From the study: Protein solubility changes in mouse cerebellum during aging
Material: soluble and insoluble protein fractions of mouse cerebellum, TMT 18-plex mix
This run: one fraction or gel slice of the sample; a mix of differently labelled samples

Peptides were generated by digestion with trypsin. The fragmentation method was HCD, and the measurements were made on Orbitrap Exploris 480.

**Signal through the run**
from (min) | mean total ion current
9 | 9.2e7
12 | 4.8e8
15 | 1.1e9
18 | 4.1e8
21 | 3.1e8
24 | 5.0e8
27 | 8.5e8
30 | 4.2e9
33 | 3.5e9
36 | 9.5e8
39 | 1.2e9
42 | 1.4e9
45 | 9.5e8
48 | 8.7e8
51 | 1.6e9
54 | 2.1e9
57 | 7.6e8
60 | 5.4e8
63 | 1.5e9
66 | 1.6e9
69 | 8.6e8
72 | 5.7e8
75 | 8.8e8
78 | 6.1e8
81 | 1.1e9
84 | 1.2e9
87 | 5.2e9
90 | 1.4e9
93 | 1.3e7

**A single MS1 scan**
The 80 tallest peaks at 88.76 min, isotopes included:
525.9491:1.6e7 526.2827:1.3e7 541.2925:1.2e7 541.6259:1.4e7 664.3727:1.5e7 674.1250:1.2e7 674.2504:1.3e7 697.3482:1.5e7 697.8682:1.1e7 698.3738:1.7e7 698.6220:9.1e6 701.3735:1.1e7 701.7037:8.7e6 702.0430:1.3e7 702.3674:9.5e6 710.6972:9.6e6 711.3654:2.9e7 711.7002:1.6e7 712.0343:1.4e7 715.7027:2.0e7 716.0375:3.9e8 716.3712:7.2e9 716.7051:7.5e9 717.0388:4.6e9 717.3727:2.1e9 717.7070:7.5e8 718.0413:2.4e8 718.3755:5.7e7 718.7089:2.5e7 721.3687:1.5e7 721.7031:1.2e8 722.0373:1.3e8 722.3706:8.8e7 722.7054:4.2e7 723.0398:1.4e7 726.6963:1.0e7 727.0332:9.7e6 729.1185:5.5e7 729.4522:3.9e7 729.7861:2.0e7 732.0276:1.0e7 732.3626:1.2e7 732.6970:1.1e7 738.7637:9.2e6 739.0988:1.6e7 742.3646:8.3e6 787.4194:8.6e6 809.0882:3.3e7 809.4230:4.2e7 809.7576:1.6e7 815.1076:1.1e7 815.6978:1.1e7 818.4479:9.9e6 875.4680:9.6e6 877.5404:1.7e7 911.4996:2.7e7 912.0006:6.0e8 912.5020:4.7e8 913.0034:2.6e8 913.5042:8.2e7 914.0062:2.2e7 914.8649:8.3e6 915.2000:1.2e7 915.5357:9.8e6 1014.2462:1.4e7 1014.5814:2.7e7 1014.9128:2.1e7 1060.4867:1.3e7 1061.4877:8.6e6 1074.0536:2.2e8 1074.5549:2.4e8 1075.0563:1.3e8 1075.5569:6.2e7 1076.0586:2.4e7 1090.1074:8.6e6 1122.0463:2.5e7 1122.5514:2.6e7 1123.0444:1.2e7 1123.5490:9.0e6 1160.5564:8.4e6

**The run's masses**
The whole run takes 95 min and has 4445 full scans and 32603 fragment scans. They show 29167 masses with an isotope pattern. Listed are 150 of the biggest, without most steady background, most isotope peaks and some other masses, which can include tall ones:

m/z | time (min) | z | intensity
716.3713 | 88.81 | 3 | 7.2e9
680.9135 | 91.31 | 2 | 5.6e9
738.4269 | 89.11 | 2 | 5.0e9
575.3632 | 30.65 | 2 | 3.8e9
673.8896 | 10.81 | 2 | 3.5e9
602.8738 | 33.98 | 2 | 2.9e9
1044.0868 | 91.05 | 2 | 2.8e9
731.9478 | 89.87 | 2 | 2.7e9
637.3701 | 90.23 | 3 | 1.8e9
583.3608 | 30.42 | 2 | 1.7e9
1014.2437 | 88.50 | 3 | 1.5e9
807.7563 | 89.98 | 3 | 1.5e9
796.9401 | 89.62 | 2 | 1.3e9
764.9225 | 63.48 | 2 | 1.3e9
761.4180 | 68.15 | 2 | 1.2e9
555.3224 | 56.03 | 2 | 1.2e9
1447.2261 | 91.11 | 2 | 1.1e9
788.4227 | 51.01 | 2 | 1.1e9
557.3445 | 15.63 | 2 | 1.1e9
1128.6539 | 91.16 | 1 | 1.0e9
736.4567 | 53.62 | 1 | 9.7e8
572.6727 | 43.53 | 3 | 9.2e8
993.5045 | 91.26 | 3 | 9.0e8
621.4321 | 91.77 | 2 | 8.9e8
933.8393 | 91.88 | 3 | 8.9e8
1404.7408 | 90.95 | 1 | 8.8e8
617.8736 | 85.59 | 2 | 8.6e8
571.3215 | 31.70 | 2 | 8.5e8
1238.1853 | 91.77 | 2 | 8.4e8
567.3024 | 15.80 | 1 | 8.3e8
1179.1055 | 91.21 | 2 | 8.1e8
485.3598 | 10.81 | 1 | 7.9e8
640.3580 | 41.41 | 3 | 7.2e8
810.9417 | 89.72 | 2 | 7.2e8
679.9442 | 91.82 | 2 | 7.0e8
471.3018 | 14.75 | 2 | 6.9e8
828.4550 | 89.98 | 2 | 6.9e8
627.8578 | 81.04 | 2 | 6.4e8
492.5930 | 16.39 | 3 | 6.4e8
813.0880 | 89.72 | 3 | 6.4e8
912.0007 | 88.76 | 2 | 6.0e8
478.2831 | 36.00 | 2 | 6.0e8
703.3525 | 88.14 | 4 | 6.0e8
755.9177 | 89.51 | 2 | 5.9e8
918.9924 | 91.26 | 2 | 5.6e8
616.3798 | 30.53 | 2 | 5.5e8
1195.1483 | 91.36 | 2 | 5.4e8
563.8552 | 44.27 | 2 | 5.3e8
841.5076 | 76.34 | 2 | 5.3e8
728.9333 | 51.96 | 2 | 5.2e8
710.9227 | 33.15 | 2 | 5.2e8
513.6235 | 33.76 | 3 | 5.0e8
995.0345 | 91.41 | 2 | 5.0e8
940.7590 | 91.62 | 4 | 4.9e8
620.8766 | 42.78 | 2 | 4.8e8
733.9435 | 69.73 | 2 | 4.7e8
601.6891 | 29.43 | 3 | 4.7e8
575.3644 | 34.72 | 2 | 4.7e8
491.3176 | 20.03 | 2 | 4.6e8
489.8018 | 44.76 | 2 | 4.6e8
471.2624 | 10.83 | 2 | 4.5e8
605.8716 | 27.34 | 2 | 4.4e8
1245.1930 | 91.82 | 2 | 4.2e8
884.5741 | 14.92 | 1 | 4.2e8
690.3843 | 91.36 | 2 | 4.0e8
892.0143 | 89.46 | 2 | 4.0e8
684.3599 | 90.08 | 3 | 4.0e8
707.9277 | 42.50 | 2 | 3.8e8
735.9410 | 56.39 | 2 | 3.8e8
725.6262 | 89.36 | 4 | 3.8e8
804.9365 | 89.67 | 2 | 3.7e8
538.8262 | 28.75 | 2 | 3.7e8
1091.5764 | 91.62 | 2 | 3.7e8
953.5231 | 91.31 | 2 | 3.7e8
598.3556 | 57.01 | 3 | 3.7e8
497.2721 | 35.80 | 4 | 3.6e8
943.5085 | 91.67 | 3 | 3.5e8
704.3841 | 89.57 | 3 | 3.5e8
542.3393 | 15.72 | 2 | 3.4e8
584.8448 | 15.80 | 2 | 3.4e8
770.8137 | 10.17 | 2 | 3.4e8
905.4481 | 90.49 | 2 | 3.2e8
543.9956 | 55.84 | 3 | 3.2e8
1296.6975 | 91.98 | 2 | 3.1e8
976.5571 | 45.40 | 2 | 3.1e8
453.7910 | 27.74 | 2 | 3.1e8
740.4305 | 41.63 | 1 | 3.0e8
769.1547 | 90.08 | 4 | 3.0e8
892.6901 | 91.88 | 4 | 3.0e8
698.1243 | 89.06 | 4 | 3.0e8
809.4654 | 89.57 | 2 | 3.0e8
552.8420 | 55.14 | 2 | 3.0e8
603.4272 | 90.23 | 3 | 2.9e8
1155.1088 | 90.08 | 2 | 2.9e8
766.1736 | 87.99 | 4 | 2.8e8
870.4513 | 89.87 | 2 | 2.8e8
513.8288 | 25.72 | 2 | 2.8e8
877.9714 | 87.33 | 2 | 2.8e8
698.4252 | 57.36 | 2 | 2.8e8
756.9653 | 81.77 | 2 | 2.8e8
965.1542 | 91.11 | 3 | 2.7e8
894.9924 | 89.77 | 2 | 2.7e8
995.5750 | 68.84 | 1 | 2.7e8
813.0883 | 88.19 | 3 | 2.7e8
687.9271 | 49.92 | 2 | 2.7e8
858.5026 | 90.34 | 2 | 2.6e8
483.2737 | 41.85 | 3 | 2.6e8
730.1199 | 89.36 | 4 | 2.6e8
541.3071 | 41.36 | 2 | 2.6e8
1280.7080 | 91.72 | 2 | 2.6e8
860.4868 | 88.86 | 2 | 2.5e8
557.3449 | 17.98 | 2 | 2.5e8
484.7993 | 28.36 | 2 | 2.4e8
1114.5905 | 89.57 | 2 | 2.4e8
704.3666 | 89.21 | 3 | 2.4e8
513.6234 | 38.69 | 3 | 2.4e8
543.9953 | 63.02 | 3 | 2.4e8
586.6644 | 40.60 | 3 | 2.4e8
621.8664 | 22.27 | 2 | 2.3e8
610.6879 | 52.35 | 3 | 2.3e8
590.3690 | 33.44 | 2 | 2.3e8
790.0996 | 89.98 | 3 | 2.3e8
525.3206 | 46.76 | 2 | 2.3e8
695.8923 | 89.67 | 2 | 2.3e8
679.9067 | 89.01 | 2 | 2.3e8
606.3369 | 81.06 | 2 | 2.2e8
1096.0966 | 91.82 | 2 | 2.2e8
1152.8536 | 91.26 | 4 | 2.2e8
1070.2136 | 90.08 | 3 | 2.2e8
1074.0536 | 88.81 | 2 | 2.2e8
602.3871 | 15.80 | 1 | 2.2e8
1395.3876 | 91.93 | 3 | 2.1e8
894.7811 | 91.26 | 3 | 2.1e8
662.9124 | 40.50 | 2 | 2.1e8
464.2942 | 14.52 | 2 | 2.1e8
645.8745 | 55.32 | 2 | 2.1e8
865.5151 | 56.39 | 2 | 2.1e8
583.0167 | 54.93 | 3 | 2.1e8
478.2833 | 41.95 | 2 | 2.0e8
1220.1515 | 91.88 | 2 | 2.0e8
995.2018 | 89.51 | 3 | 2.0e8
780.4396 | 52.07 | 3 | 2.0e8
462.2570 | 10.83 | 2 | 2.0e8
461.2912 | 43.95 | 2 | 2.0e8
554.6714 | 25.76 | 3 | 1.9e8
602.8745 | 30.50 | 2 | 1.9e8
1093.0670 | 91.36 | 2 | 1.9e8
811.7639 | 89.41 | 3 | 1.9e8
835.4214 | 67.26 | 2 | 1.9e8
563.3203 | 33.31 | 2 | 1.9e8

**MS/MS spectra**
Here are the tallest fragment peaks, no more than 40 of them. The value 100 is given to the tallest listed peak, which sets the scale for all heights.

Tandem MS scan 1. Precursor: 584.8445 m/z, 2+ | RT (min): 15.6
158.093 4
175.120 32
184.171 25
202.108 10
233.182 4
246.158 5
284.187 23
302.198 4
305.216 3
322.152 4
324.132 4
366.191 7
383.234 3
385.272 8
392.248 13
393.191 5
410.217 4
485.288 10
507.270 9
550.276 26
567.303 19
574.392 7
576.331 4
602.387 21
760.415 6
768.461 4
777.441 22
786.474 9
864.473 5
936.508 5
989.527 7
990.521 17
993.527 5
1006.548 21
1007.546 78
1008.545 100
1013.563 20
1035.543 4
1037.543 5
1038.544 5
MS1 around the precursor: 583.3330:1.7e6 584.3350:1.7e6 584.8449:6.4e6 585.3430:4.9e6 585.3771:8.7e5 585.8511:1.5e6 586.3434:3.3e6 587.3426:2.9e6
Plausible peptides: {"(+304.21)-SPLPSHAR": "near certain"}
Peak labels:
175.12 → y1
246.16 → y2
567.30 → y5
777.44 → y7
392.25 → b1
602.39 → b3
786.47 → b5
158.09 → y1-NH3
366.19 → y3-NH3
550.28 → y5-NH3
760.42 → y7-NH3
768.46 → b5-H2O
574.39 → a3
576.33 → precursor-NH3(2+)
322.15 → int PSH
393.19 → int PSHA
305.22 → tag ion

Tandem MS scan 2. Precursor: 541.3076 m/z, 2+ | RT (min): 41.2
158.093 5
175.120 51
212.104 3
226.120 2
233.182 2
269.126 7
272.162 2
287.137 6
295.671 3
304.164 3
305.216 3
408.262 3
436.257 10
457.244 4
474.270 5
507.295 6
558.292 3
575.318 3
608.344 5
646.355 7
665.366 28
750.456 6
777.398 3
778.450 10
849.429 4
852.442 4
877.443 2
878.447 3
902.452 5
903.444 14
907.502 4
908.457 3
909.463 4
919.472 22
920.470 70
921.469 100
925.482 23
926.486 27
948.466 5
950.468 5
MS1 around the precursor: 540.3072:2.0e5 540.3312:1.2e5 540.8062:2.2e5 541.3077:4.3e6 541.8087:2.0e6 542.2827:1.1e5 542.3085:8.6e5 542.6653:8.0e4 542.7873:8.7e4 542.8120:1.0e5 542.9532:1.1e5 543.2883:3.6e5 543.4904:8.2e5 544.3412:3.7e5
Plausible peptides: {"(+304.21)-MATGLER": "near certain"}
Peak labels:
175.12 → y1
304.16 → y2
474.27 → y4
575.32 → y5
646.36 → y6
436.26 → b1
507.30 → b2
608.34 → b3
665.37 → b4
778.45 → b5
907.50 → b6
158.09 → y1-NH3
287.14 → y2-NH3
457.24 → y4-NH3
558.29 → y5-NH3
408.26 → a1
750.46 → a5
272.16 → int TGL
305.22 → tag ion

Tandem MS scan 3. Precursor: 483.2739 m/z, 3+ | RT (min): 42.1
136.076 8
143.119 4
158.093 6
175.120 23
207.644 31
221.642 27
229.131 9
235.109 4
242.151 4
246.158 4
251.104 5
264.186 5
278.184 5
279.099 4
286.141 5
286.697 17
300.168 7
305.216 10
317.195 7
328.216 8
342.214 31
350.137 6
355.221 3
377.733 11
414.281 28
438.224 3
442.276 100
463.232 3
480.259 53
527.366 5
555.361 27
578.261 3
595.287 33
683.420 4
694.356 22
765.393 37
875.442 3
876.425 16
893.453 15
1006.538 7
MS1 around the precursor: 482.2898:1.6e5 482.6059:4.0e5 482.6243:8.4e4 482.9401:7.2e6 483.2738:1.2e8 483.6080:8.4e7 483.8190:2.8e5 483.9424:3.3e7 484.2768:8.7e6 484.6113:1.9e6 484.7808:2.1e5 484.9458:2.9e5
Plausible peptides: {"(+304.21)-HLQAVDYAAR": "near certain"}
Peak labels:
175.12 → y1
246.16 → y2
317.20 → y3
480.26 → y4
595.29 → y5
694.36 → y6
765.39 → y7
893.45 → y8
1006.54 → y9
442.28 → b1
221.64 → b1(2+)
555.36 → b2
278.18 → b2(2+)
683.42 → b3
342.21 → b3(2+)
377.73 → b4(2+)
158.09 → y1-NH3
229.13 → y2-NH3
300.17 → y3-NH3
463.23 → y4-NH3
578.26 → y5-NH3
875.44 → y8-H2O
876.43 → y8-NH3
438.22 → y8-H2O(2+)
414.28 → a1
527.37 → a2
235.11 → int YA
242.15 → int LQ
251.10 → int DY-CO
279.10 → int DY
286.14 → int AVD
350.14 → int DYA
136.08 → imm(Y)
305.22 → tag ion

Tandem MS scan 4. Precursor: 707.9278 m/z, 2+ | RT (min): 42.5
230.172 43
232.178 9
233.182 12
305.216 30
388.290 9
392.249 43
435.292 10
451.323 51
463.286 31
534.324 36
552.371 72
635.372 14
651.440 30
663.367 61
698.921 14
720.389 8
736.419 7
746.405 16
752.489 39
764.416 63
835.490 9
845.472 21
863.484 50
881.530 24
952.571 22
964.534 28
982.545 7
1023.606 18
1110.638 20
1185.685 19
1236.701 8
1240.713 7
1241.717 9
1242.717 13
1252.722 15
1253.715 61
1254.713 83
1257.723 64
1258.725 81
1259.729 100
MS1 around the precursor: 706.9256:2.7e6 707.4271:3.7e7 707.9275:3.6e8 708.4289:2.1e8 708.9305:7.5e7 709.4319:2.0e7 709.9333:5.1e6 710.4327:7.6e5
Plausible peptides: {"(+304.21)-SAAETVTK(+304.21)": "near certain"}
Peak labels:
451.32 → y1
552.37 → y2
651.44 → y3
752.49 → y4
881.53 → y5
952.57 → y6
1023.61 → y7
392.25 → b1
463.29 → b2
534.32 → b3
663.37 → b4
764.42 → b5
863.48 → b6
964.53 → b7
746.41 → b5-H2O
845.47 → b6-H2O
435.29 → a2
635.37 → a4
736.42 → a5
835.49 → a6
698.92 → precursor-H2O(2+)
305.22 → tag ion

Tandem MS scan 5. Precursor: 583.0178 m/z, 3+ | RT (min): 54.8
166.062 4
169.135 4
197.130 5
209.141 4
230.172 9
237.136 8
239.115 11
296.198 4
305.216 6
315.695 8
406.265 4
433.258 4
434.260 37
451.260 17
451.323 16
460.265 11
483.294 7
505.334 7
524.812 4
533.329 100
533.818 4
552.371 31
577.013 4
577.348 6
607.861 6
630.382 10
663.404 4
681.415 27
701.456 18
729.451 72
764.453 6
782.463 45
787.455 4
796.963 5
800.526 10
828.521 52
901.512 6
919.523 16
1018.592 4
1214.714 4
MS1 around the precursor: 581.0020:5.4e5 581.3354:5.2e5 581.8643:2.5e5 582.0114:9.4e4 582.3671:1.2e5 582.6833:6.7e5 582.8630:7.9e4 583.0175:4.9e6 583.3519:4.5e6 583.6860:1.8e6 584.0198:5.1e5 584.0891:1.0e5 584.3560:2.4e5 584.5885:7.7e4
Plausible peptides: {"(+304.21)-EVPVVHTETK(+304.21)": "near certain"}
Peak labels:
451.32 → y1
552.37 → y2
681.42 → y3
782.46 → y4
919.52 → y5
460.27 → y5(2+)
1018.59 → y6
1214.71 → y8
607.86 → y8(2+)
434.26 → b1
533.33 → b2
630.38 → b3
729.45 → b4
828.52 → b5
483.29 → b6(2+)
533.82 → b7(2+)
663.40 → y3-H2O
764.45 → y4-H2O
901.51 → y5-H2O
451.26 → y5-H2O(2+)
524.81 → b7-H2O(2+)
406.27 → a1
505.33 → a2
701.46 → a4
800.53 → a5
577.01 → precursor-H2O(3+)
169.14 → int VP-CO
197.13 → int VP
209.14 → int VH-CO
237.14 → int VH
239.12 → int HT
296.20 → int VPV
433.26 → int PVVH
305.22 → tag ion
577.35 → precursor-H2O(3+) iso1

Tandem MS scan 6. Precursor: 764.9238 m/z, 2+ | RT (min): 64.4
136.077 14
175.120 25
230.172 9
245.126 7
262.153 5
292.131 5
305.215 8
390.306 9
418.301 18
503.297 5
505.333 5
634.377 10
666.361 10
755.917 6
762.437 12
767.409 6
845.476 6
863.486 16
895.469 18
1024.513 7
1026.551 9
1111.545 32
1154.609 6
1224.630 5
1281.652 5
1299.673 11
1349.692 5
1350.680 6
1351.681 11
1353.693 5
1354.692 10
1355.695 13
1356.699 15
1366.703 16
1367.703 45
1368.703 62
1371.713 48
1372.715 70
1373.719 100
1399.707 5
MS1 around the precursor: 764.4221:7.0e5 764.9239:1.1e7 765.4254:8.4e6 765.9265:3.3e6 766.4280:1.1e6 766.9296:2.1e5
Plausible peptides: {"(+304.21)-ISEQTYQLSR": "near certain"}
Peak labels:
175.12 → y1
262.15 → y2
503.30 → y4
666.36 → y5
767.41 → y6
895.47 → y7
1024.51 → y8
1111.55 → y9
418.30 → b1
505.33 → b2
634.38 → b3
762.44 → b4
863.49 → b5
1026.55 → b6
1154.61 → b7
245.13 → y2-NH3
845.48 → b5-H2O
390.31 → a1
755.92 → precursor-H2O(2+)
136.08 → imm(Y)
305.22 → tag ion

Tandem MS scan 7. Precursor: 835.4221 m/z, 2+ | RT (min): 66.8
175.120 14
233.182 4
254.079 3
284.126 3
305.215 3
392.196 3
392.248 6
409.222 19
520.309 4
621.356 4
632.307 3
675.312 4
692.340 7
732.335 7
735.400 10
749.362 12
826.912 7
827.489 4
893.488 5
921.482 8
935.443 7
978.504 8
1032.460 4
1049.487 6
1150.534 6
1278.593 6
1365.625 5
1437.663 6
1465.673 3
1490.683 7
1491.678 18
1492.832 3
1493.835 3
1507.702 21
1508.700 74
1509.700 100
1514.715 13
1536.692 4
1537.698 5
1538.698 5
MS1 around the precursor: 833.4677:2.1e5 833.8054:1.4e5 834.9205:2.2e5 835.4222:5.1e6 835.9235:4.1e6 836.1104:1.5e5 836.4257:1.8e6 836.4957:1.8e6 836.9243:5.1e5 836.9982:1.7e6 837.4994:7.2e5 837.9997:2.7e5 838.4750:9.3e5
Plausible peptides: {"(+304.21)-SQTNWGPGESFR": "near certain"}
Peak labels:
175.12 → y1
409.22 → y3
692.34 → y6
749.36 → y7
935.44 → y8
1049.49 → y9
1150.53 → y10
1278.59 → y11
392.25 → b1
520.31 → b2
621.36 → b3
735.40 → b4
921.48 → b5
978.50 → b6
392.20 → y3-NH3
675.31 → y6-NH3
732.34 → y7-NH3
1032.46 → y9-NH3
893.49 → a5
826.91 → precursor-NH3(2+)
284.13 → int PGE
305.22 → tag ion

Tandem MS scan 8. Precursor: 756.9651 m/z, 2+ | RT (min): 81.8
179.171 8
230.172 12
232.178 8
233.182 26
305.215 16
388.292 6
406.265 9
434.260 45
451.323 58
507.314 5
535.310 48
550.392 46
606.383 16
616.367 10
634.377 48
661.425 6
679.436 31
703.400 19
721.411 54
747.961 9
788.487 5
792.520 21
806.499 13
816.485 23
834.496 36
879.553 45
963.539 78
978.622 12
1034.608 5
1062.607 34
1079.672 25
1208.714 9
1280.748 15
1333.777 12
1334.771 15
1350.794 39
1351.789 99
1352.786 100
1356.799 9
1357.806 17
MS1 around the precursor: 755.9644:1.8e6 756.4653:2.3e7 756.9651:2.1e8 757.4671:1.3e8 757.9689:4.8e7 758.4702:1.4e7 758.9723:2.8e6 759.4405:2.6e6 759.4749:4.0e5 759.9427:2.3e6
Plausible peptides: {"(+304.21)-ETVSIEVK(+304.21)": "near certain"}
Peak labels:
451.32 → y1
550.39 → y2
679.44 → y3
792.52 → y4
879.55 → y5
978.62 → y6
1079.67 → y7
434.26 → b1
535.31 → b2
634.38 → b3
721.41 → b4
834.50 → b5
963.54 → b6
1062.61 → b7
661.43 → y3-H2O
616.37 → b3-H2O
703.40 → b4-H2O
816.49 → b5-H2O
406.27 → a1
507.31 → a2
606.38 → a3
806.50 → a5
1034.61 → a7
747.96 → precursor-H2O(2+)
305.22 → tag ion

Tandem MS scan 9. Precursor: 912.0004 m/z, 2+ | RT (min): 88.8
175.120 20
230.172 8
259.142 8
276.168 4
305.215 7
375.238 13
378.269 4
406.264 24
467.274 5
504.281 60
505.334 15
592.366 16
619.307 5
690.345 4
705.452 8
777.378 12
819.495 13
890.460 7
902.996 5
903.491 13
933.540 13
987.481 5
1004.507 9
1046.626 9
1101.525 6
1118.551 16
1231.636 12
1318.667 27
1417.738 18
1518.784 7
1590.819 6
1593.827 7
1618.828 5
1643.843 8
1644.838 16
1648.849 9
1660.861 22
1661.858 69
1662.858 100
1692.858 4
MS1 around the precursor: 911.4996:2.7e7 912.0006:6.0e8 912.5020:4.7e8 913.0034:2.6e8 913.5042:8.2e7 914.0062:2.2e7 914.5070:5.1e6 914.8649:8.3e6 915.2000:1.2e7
Plausible peptides: {"(+304.21)-TVSLNNLSADEVTR": "near certain"}
Peak labels:
175.12 → y1
276.17 → y2
375.24 → y3
504.28 → y4
619.31 → y5
690.35 → y6
777.38 → y7
890.46 → y8
1004.51 → y9
1118.55 → y10
1231.64 → y11
1318.67 → y12
1417.74 → y13
406.26 → b1
505.33 → b2
592.37 → b3
705.45 → b4
819.50 → b5
933.54 → b6
1046.63 → b7
259.14 → y2-NH3
987.48 → y9-NH3
1101.53 → y10-NH3
378.27 → a1
903.00 → precursor-H2O(2+)
903.49 → precursor-NH3(2+)
305.22 → tag ion

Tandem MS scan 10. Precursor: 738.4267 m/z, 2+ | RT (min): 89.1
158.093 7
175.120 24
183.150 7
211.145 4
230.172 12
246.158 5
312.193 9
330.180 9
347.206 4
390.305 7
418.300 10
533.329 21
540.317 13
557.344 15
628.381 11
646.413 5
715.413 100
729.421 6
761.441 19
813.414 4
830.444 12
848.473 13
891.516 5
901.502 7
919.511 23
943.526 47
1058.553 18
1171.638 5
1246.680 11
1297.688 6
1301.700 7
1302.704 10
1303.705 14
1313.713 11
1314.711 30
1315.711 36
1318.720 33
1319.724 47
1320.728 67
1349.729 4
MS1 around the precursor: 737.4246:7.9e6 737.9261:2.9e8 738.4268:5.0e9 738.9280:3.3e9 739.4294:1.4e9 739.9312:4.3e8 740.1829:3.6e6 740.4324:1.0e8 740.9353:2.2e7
Plausible peptides: {"(+304.21)-LDIDSAPITAR": "near certain"}
Peak labels:
175.12 → y1
246.16 → y2
347.21 → y3
557.34 → y5
628.38 → y6
715.41 → y7
830.44 → y8
943.53 → y9
1058.55 → y10
418.30 → b1
533.33 → b2
646.41 → b3
761.44 → b4
848.47 → b5
919.51 → b6
158.09 → y1-NH3
330.18 → y3-NH3
540.32 → y5-NH3
813.41 → y8-NH3
901.50 → b6-H2O
390.31 → a1
891.52 → a6
729.42 → precursor-H2O(2+)
183.15 → int PI-CO
211.15 → int PI
312.19 → int PIT

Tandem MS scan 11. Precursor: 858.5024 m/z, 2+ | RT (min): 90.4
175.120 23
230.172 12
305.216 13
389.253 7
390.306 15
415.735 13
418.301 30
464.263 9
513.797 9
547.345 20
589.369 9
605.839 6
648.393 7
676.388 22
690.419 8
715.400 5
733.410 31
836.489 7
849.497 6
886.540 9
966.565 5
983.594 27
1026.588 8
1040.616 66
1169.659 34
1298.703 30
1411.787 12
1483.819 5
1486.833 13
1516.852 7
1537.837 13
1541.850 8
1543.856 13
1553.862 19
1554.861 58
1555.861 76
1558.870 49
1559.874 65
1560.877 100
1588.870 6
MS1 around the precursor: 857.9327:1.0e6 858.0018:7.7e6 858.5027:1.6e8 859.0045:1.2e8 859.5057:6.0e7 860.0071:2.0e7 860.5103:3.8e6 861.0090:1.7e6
Plausible peptides: {"(+304.21)-LEEGPPVTTVLTR": "near certain"}
Peak labels:
175.12 → y1
389.25 → y3
589.37 → y5
690.42 → y6
886.54 → y8
983.59 → y9
1040.62 → y10
1169.66 → y11
1298.70 → y12
418.30 → b1
547.35 → b2
676.39 → b3
733.41 → b4
1026.59 → b7
966.57 → y9-NH3
715.40 → b4-H2O
390.31 → a1
648.39 → a3
849.50 → precursor-H2O(2+)
305.22 → tag ion

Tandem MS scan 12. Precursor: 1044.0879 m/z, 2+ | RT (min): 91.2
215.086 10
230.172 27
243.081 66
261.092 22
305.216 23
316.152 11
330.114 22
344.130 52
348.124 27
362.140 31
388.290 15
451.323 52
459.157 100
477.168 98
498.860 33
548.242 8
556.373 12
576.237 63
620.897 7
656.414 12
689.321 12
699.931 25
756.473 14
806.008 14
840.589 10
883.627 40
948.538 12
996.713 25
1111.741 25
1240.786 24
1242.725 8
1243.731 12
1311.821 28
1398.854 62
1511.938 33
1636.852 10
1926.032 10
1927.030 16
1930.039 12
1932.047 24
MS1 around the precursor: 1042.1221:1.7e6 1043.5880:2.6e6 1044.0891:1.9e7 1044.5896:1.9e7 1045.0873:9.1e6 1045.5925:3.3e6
Plausible peptides: {"(+42.01)-SMTDVLSAEDIK(+304.21)K(+304.21)": "near certain"}
Peak labels:
451.32 → y1
883.63 → y2
996.71 → y3
1111.74 → y4
1240.79 → y5
1311.82 → y6
656.41 → y6(2+)
1398.85 → y7
699.93 → y7(2+)
1511.94 → y8
756.47 → y8(2+)
806.01 → y9(2+)
261.09 → b2
362.14 → b3
477.17 → b4
576.24 → b5
689.32 → b6
1636.85 → b12
243.08 → b2-H2O
344.13 → b3-H2O
459.16 → b4-H2O
548.24 → a5
316.15 → int TDV
330.11 → int MTD-H2O
348.12 → int MTD
305.22 → tag ion

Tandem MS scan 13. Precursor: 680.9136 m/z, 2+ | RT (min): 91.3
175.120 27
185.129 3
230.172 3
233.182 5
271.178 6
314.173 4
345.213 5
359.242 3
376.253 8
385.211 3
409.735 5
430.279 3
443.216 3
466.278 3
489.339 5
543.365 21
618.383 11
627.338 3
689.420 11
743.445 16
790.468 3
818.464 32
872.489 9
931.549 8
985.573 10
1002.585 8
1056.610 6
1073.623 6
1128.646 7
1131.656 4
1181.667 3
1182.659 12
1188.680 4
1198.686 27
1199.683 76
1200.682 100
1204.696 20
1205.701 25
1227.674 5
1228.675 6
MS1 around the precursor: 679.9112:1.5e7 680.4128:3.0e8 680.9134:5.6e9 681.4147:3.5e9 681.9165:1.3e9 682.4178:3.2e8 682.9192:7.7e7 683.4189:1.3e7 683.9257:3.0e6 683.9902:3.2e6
Plausible peptides: {"(+304.21)-ALEAELAALR": "near certain"}
Peak labels:
175.12 → y1
359.24 → y3
430.28 → y4
543.37 → y5
743.45 → y7
872.49 → y8
985.57 → y9
376.25 → b1
489.34 → b2
618.38 → b3
689.42 → b4
818.46 → b5
931.55 → b6
1002.59 → b7
1073.62 → b8
271.18 → y2-NH3
790.47 → a5
314.17 → int LEA
385.21 → int AELA
443.22 → int LEAE

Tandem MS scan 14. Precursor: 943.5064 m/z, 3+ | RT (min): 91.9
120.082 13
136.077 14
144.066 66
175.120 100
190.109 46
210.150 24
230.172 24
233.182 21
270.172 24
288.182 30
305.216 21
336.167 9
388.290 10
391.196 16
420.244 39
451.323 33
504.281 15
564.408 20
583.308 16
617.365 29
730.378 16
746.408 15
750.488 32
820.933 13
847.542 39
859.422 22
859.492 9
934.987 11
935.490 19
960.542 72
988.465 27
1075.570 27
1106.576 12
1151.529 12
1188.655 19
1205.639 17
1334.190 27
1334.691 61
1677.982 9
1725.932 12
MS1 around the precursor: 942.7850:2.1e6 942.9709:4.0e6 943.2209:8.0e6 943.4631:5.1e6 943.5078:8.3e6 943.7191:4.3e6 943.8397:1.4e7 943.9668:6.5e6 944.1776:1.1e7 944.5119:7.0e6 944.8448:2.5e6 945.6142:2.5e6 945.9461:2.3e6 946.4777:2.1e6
Plausible peptides: {"(+304.21)-DYFEEYGK(+304.21)IDTIEIITDR": "near certain"}
Peak labels:
175.12 → y1
391.20 → y3
504.28 → y4
617.37 → y5
746.41 → y6
859.49 → y7
960.54 → y8
1075.57 → y9
1188.66 → y10
1677.98 → y12
420.24 → b1
583.31 → b2
730.38 → b3
859.42 → b4
988.47 → b5
1151.53 → b6
820.93 → b8(2+)
934.99 → b10(2+)
1106.58 → b13(2+)
120.08 → imm(F)
136.08 → imm(Y)
305.22 → tag ion
935.49 → b10(2+) iso1

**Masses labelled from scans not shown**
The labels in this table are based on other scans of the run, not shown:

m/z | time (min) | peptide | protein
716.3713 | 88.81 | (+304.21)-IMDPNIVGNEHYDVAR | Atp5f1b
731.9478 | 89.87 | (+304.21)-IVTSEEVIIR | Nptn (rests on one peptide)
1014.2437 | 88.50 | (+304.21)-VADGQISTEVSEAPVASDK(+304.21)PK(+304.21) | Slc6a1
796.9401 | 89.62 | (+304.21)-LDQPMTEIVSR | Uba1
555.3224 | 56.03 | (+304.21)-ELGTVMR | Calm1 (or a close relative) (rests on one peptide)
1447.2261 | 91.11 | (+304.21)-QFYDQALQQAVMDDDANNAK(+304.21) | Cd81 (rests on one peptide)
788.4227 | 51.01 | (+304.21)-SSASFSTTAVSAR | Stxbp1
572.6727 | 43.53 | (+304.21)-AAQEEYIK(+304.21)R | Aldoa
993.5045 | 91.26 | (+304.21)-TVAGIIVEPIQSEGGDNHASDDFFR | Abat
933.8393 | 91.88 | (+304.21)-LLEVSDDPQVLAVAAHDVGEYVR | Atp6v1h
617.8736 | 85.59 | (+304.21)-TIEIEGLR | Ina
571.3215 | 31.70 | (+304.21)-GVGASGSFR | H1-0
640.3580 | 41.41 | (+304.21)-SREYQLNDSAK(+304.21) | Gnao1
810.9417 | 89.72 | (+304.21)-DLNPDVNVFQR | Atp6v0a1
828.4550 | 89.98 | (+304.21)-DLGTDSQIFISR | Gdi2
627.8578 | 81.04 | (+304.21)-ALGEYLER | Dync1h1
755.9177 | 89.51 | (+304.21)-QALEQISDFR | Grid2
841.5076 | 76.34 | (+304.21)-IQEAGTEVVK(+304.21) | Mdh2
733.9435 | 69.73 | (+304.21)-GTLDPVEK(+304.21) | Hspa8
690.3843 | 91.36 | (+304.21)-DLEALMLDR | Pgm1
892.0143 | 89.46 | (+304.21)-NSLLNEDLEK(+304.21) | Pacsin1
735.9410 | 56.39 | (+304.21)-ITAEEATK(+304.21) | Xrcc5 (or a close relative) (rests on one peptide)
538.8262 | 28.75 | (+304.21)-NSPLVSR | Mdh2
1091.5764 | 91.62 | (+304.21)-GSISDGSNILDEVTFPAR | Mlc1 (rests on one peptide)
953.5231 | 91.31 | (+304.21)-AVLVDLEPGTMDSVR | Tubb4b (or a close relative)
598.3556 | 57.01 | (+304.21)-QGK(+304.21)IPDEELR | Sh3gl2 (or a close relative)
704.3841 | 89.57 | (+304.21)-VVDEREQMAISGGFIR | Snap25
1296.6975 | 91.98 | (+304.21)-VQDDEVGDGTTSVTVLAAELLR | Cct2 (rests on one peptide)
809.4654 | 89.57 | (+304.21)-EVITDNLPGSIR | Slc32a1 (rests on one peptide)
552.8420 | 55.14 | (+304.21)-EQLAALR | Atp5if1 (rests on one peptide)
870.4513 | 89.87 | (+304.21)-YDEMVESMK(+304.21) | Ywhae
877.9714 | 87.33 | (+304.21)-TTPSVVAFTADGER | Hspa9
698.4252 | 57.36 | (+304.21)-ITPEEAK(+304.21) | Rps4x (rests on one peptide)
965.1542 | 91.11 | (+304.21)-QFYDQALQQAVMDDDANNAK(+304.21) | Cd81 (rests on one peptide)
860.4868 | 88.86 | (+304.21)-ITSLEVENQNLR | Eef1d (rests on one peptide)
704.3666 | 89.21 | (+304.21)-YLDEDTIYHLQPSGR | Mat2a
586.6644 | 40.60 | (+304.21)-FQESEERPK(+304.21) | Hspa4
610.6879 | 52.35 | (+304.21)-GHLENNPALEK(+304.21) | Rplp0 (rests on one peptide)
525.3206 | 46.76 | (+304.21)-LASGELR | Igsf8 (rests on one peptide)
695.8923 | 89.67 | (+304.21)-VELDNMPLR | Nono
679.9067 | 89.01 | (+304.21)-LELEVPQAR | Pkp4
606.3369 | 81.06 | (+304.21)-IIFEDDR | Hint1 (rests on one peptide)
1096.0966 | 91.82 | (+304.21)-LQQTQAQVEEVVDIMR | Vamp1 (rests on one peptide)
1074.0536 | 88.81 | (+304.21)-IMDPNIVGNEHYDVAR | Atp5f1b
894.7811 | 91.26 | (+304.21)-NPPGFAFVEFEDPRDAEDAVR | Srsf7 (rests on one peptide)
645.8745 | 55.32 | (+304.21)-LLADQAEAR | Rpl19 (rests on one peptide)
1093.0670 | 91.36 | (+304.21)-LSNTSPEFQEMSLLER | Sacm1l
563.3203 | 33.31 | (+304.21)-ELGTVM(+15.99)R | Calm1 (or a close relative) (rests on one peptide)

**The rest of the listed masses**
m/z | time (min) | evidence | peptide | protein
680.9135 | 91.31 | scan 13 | (+304.21)-ALEAELAALR | Ina
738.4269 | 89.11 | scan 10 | (+304.21)-LDIDSAPITAR | Pkm
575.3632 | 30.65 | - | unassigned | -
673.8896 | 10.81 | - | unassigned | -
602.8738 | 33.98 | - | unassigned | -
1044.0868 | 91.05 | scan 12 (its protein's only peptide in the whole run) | (+42.01)-SMTDVLSAEDIK(+304.21)K(+304.21) | Pvalb (rests on one peptide)
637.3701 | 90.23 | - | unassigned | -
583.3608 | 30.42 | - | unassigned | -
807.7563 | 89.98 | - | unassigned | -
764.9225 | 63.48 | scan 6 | (+304.21)-ISEQTYQLSR | Stxbp1
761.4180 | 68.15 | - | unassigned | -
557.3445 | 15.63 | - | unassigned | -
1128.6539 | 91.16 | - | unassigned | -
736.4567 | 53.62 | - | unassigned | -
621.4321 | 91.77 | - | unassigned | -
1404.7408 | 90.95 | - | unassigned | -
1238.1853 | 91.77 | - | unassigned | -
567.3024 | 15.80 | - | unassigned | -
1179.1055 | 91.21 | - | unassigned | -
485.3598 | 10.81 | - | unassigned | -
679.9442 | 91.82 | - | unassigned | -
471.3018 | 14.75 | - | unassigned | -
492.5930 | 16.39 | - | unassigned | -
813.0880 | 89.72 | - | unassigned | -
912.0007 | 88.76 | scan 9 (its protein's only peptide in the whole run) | (+304.21)-TVSLNNLSADEVTR | Ndufa2 (rests on one peptide)
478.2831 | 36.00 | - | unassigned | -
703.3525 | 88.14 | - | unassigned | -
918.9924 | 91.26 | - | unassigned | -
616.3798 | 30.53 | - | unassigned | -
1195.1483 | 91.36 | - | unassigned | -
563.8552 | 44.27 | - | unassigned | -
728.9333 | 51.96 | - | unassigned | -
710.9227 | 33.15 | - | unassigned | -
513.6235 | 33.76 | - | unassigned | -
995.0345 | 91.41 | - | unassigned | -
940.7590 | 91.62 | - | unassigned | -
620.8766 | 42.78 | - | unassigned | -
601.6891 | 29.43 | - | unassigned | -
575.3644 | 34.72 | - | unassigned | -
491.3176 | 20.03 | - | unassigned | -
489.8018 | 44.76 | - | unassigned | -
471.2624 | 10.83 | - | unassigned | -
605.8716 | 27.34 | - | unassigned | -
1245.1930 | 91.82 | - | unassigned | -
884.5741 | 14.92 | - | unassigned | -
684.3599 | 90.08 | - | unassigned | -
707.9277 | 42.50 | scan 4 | (+304.21)-SAAETVTK(+304.21) | Hspe1
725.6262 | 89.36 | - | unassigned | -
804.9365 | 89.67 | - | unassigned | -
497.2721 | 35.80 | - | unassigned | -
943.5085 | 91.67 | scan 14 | (+304.21)-DYFEEYGK(+304.21)IDTIEIITDR | Hnrnpa2b1
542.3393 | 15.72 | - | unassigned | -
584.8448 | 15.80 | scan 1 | (+304.21)-SPLPSHAR | Mbp
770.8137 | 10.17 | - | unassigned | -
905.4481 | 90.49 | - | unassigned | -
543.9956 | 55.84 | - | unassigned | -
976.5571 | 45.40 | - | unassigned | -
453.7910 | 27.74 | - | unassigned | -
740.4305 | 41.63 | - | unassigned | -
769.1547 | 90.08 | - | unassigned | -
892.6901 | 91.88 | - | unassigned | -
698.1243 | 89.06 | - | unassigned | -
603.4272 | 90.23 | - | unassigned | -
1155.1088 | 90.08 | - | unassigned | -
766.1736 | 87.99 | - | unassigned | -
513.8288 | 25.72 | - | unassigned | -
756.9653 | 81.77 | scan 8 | (+304.21)-ETVSIEVK(+304.21) | Mecp2
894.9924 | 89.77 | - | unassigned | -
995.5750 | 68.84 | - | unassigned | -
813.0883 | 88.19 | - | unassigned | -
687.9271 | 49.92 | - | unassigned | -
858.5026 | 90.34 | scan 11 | (+304.21)-LEEGPPVTTVLTR | Pdha1
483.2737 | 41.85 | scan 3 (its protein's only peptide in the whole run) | (+304.21)-HLQAVDYAAR | Sv2a (rests on one peptide)
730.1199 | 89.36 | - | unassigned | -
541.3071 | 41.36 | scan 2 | (+304.21)-MATGLER | Hnrnpm
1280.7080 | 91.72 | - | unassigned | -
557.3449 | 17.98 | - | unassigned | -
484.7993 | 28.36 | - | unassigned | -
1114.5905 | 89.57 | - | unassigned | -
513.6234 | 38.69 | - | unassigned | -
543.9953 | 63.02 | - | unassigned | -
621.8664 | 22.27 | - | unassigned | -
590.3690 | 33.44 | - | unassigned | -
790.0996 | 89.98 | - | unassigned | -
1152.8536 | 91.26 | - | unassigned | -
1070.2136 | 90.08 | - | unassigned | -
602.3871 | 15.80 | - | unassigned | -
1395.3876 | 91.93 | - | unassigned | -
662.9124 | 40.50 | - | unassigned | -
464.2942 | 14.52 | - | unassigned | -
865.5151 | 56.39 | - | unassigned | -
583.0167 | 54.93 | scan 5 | (+304.21)-EVPVVHTETK(+304.21) | Epb41l3
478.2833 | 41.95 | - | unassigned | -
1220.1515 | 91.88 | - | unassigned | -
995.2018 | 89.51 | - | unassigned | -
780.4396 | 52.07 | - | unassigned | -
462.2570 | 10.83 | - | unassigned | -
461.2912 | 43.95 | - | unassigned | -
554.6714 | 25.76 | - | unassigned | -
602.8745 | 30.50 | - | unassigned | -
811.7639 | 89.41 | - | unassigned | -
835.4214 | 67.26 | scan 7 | (+304.21)-SQTNWGPGESFR | Lmnb2

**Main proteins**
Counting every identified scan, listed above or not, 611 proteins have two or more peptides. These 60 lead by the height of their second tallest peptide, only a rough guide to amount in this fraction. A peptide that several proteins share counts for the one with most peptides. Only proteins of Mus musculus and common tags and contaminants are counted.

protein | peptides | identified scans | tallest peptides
Syntaxin-binding protein 1 (Stxbp1, O08599) | 3 | 32 | 1.3e9 1.1e9 2.0e6
Alpha-internexin (Ina, P46660) | 4 | 15 | 5.6e9 8.6e8 1.1e7
Malate dehydrogenase, mitochondrial (Mdh2, P08249) | 3 | 22 | 5.3e8 3.7e8 3.4e7
Ubiquitin-like modifier-activating enzyme 1 (Uba1, Q02053) | 4 | 29 | 1.3e9 1.8e8 1.2e8
Spectrin beta chain (Sptbn2, Q68FG2) | 9 | 26 | 1.3e8 1.3e8 1.1e8
ATP synthase F(1) complex subunit alpha, mitochondrial (Atp5f1a, Q03265) | 7 | 11 | 1.9e8 1.2e8 4.1e6
Spectrin alpha chain, non-erythrocytic 1 (Sptan1, P16546) | 11 | 40 | 1.3e8 1.1e8 4.8e7
Calcium/calmodulin-dependent protein kinase type II subunit alpha (Camk2a, P11798) | 3 | 5 | 1.4e9 9.8e7 7.5e6
Tubulin alpha-1A chain (Tuba1a, P68369) (or a close relative) | 2 | 16 | 1.2e8 9.7e7
Cytoplasmic dynein 1 heavy chain 1 (Dync1h1, Q9JHU4) | 6 | 21 | 6.4e8 8.7e7 6.2e7
Non-POU domain-containing octamer-binding protein (Nono, Q99K48) | 3 | 17 | 2.3e8 8.7e7 2.0e6
Vacuolar protein sorting-associated protein 35 (Vps35, Q9EQH3) | 3 | 5 | 1.1e8 7.8e7 2.9e6
Transgelin-2 (Tagln2, Q9WVA4) (or a close relative) | 2 | 31 | 1.0e8 7.7e7
Microtubule-associated protein 6 (Map6, Q7TSJ2) | 4 | 10 | 7.8e7 7.7e7 9.1e6
Microtubule-associated protein 1B (Map1b, P14873) | 6 | 16 | 1.0e8 7.5e7 4.5e7
Heat shock protein 105 kDa (Hsph1, Q61699) | 2 | 9 | 8.0e7 7.2e7
Ankyrin-3 (Ank3, G5E8K5) | 2 | 9 | 1.7e8 7.0e7
Dihydropyrimidinase-related protein 2 (Dpysl2, O08553) | 4 | 12 | 1.7e9 6.7e7 1.9e6
Ubiquitin carboxyl-terminal hydrolase 5 (Usp5, P56399) | 3 | 9 | 8.9e7 6.7e7 1.7e6
AP-2 complex subunit mu (Ap2m1, P84091) | 4 | 9 | 1.8e8 6.5e7 4.9e6
AP-2 complex subunit alpha-2 (Ap2a2, P17427) | 3 | 8 | 1.3e8 6.4e7 4.8e6
Microtubule-associated protein 1A (Map1a, Q9QYR6) | 7 | 22 | 8.6e7 6.1e7 3.9e7
Uncharacterized protein KIAA0513 (Kiaa0513, Q8R0A7) | 2 | 4 | 6.0e7 5.9e7
Neurofilament medium polypeptide (Nefm, P08553) | 9 | 26 | 1.0e8 5.6e7 6.9e6
Glutamate dehydrogenase 1, mitochondrial (Glud1, P26443) | 4 | 17 | 1.3e8 5.4e7 2.7e6
Sodium/potassium-transporting ATPase subunit beta-1 (Atp1b1, P14094) | 3 | 17 | 1.2e8 5.3e7 6.2e6
Sorbitol dehydrogenase (Sord, Q64442) | 2 | 5 | 1.7e8 4.8e7
Heat shock 70 kDa protein 4 (Hspa4, Q61316) | 3 | 12 | 2.4e8 4.6e7 6.4e5
3-ketoacyl-CoA thiolase, mitochondrial (Acaa2, Q8BWT1) | 2 | 2 | 7.8e7 4.6e7
Synapsin-1 (Syn1, O88935) | 3 | 64 | 1.2e8 4.5e7 2.6e7
Cytochrome b-c1 complex subunit 1, mitochondrial (Uqcrc1, Q9CZ13) | 3 | 20 | 4.9e7 4.5e7 1.9e6
Dynamin-1-like protein (Dnm1l, Q8K1M6) | 3 | 8 | 1.1e8 4.4e7 1.1e6
1-phosphatidylinositol 4,5-bisphosphate phosphodiesterase (Plcb4, Q91UZ1) | 2 | 11 | 8.4e7 4.3e7
Band 4.1-like protein 3 (Epb41l3, Q9WV92) | 6 | 19 | 2.1e8 3.9e7 4.0e6
Myosin-9 (Myh9, Q8VDD5) | 4 | 12 | 1.1e8 3.9e7 4.2e5
Plectin (Plec, Q9QXS1) | 12 | 32 | 6.1e7 3.6e7 2.9e7
Neurofilament light polypeptide (Nefl, P08551) | 3 | 8 | 5.4e7 3.6e7 4.8e5
Glutamate receptor ionotropic, delta-2 (Grid2, Q61625) | 2 | 3 | 5.9e8 3.6e7
Heterogeneous nuclear ribonucleoprotein H (Hnrnph1, O35737) | 2 | 17 | 1.0e8 3.5e7
NADPH--cytochrome P450 reductase (Por, P37040) | 3 | 10 | 3.7e7 3.5e7 7.6e5
Myeloid leukemia factor 2 (Mlf2, Q99KX1) | 3 | 9 | 3.5e7 3.4e7 2.0e7
Apolipoprotein A-I (Apoa1, Q00623) | 2 | 2 | 5.2e7 3.4e7
NADH-ubiquinone oxidoreductase 75 kDa subunit, mitochondrial (Ndufs1, Q91VD9) | 3 | 14 | 1.3e8 3.3e7 1.7e5
T-complex protein 1 subunit gamma (Cct3, P80318) | 2 | 11 | 6.2e7 3.3e7
Staphylococcal nuclease domain-containing protein 1 (Snd1, Q78PY7) | 4 | 4 | 5.0e7 3.2e7 1.5e6
Spectrin beta chain, erythrocytic (Sptb, P15508) | 3 | 12 | 4.0e7 3.1e7 6.5e5
Liprin-alpha-3 (Ppfia3, P60469) | 5 | 9 | 5.4e7 3.0e7 3.0e7
Solute carrier family 12 member 2 (Slc12a2, P55012) | 3 | 13 | 3.4e7 2.9e7 6.0e6
IQ motif and SEC7 domain-containing protein 2 (Iqsec2, Q5DU25) | 2 | 8 | 5.9e7 2.9e7
Prelamin-A/C (Lmna, P48678) | 6 | 17 | 4.6e7 2.8e7 9.1e6
Microtubule-actin cross-linking factor 1, isoforms 1/2/3/4 (Macf1, Q9QXZ0) | 6 | 8 | 6.1e7 2.8e7 1.8e7
Microtubule-associated protein tau (Mapt, P10637) | 2 | 8 | 2.9e7 2.7e7
NAD kinase 2, mitochondrial (Nadk2, Q8C5H8) | 2 | 5 | 2.8e7 2.7e7
Synaptosomal-associated protein 25 (Snap25, P60879) | 3 | 21 | 3.5e8 2.6e7 1.9e6
Nucleoprotein TPR (Tpr, F6ZDS4) | 4 | 7 | 5.6e7 2.6e7 2.0e7
Transitional endoplasmic reticulum ATPase (Vcp, Q01853) | 2 | 3 | 4.4e7 2.6e7
Isoform 4 of Myelin basic protein (Mbp, P04370-4) | 6 | 22 | 3.4e8 2.5e7 4.6e6
V-type proton ATPase 116 kDa subunit a 1 (Atp6v0a1, Q9Z1G4) | 3 | 10 | 7.2e8 2.5e7 1.5e7
Cytosol aminopeptidase (Lap3, Q9CPY7) | 2 | 10 | 1.8e8 2.5e7
PI-PLC X domain-containing protein 3 (Plcxd3, Q8BLJ3) | 2 | 4 | 4.0e7 2.5e7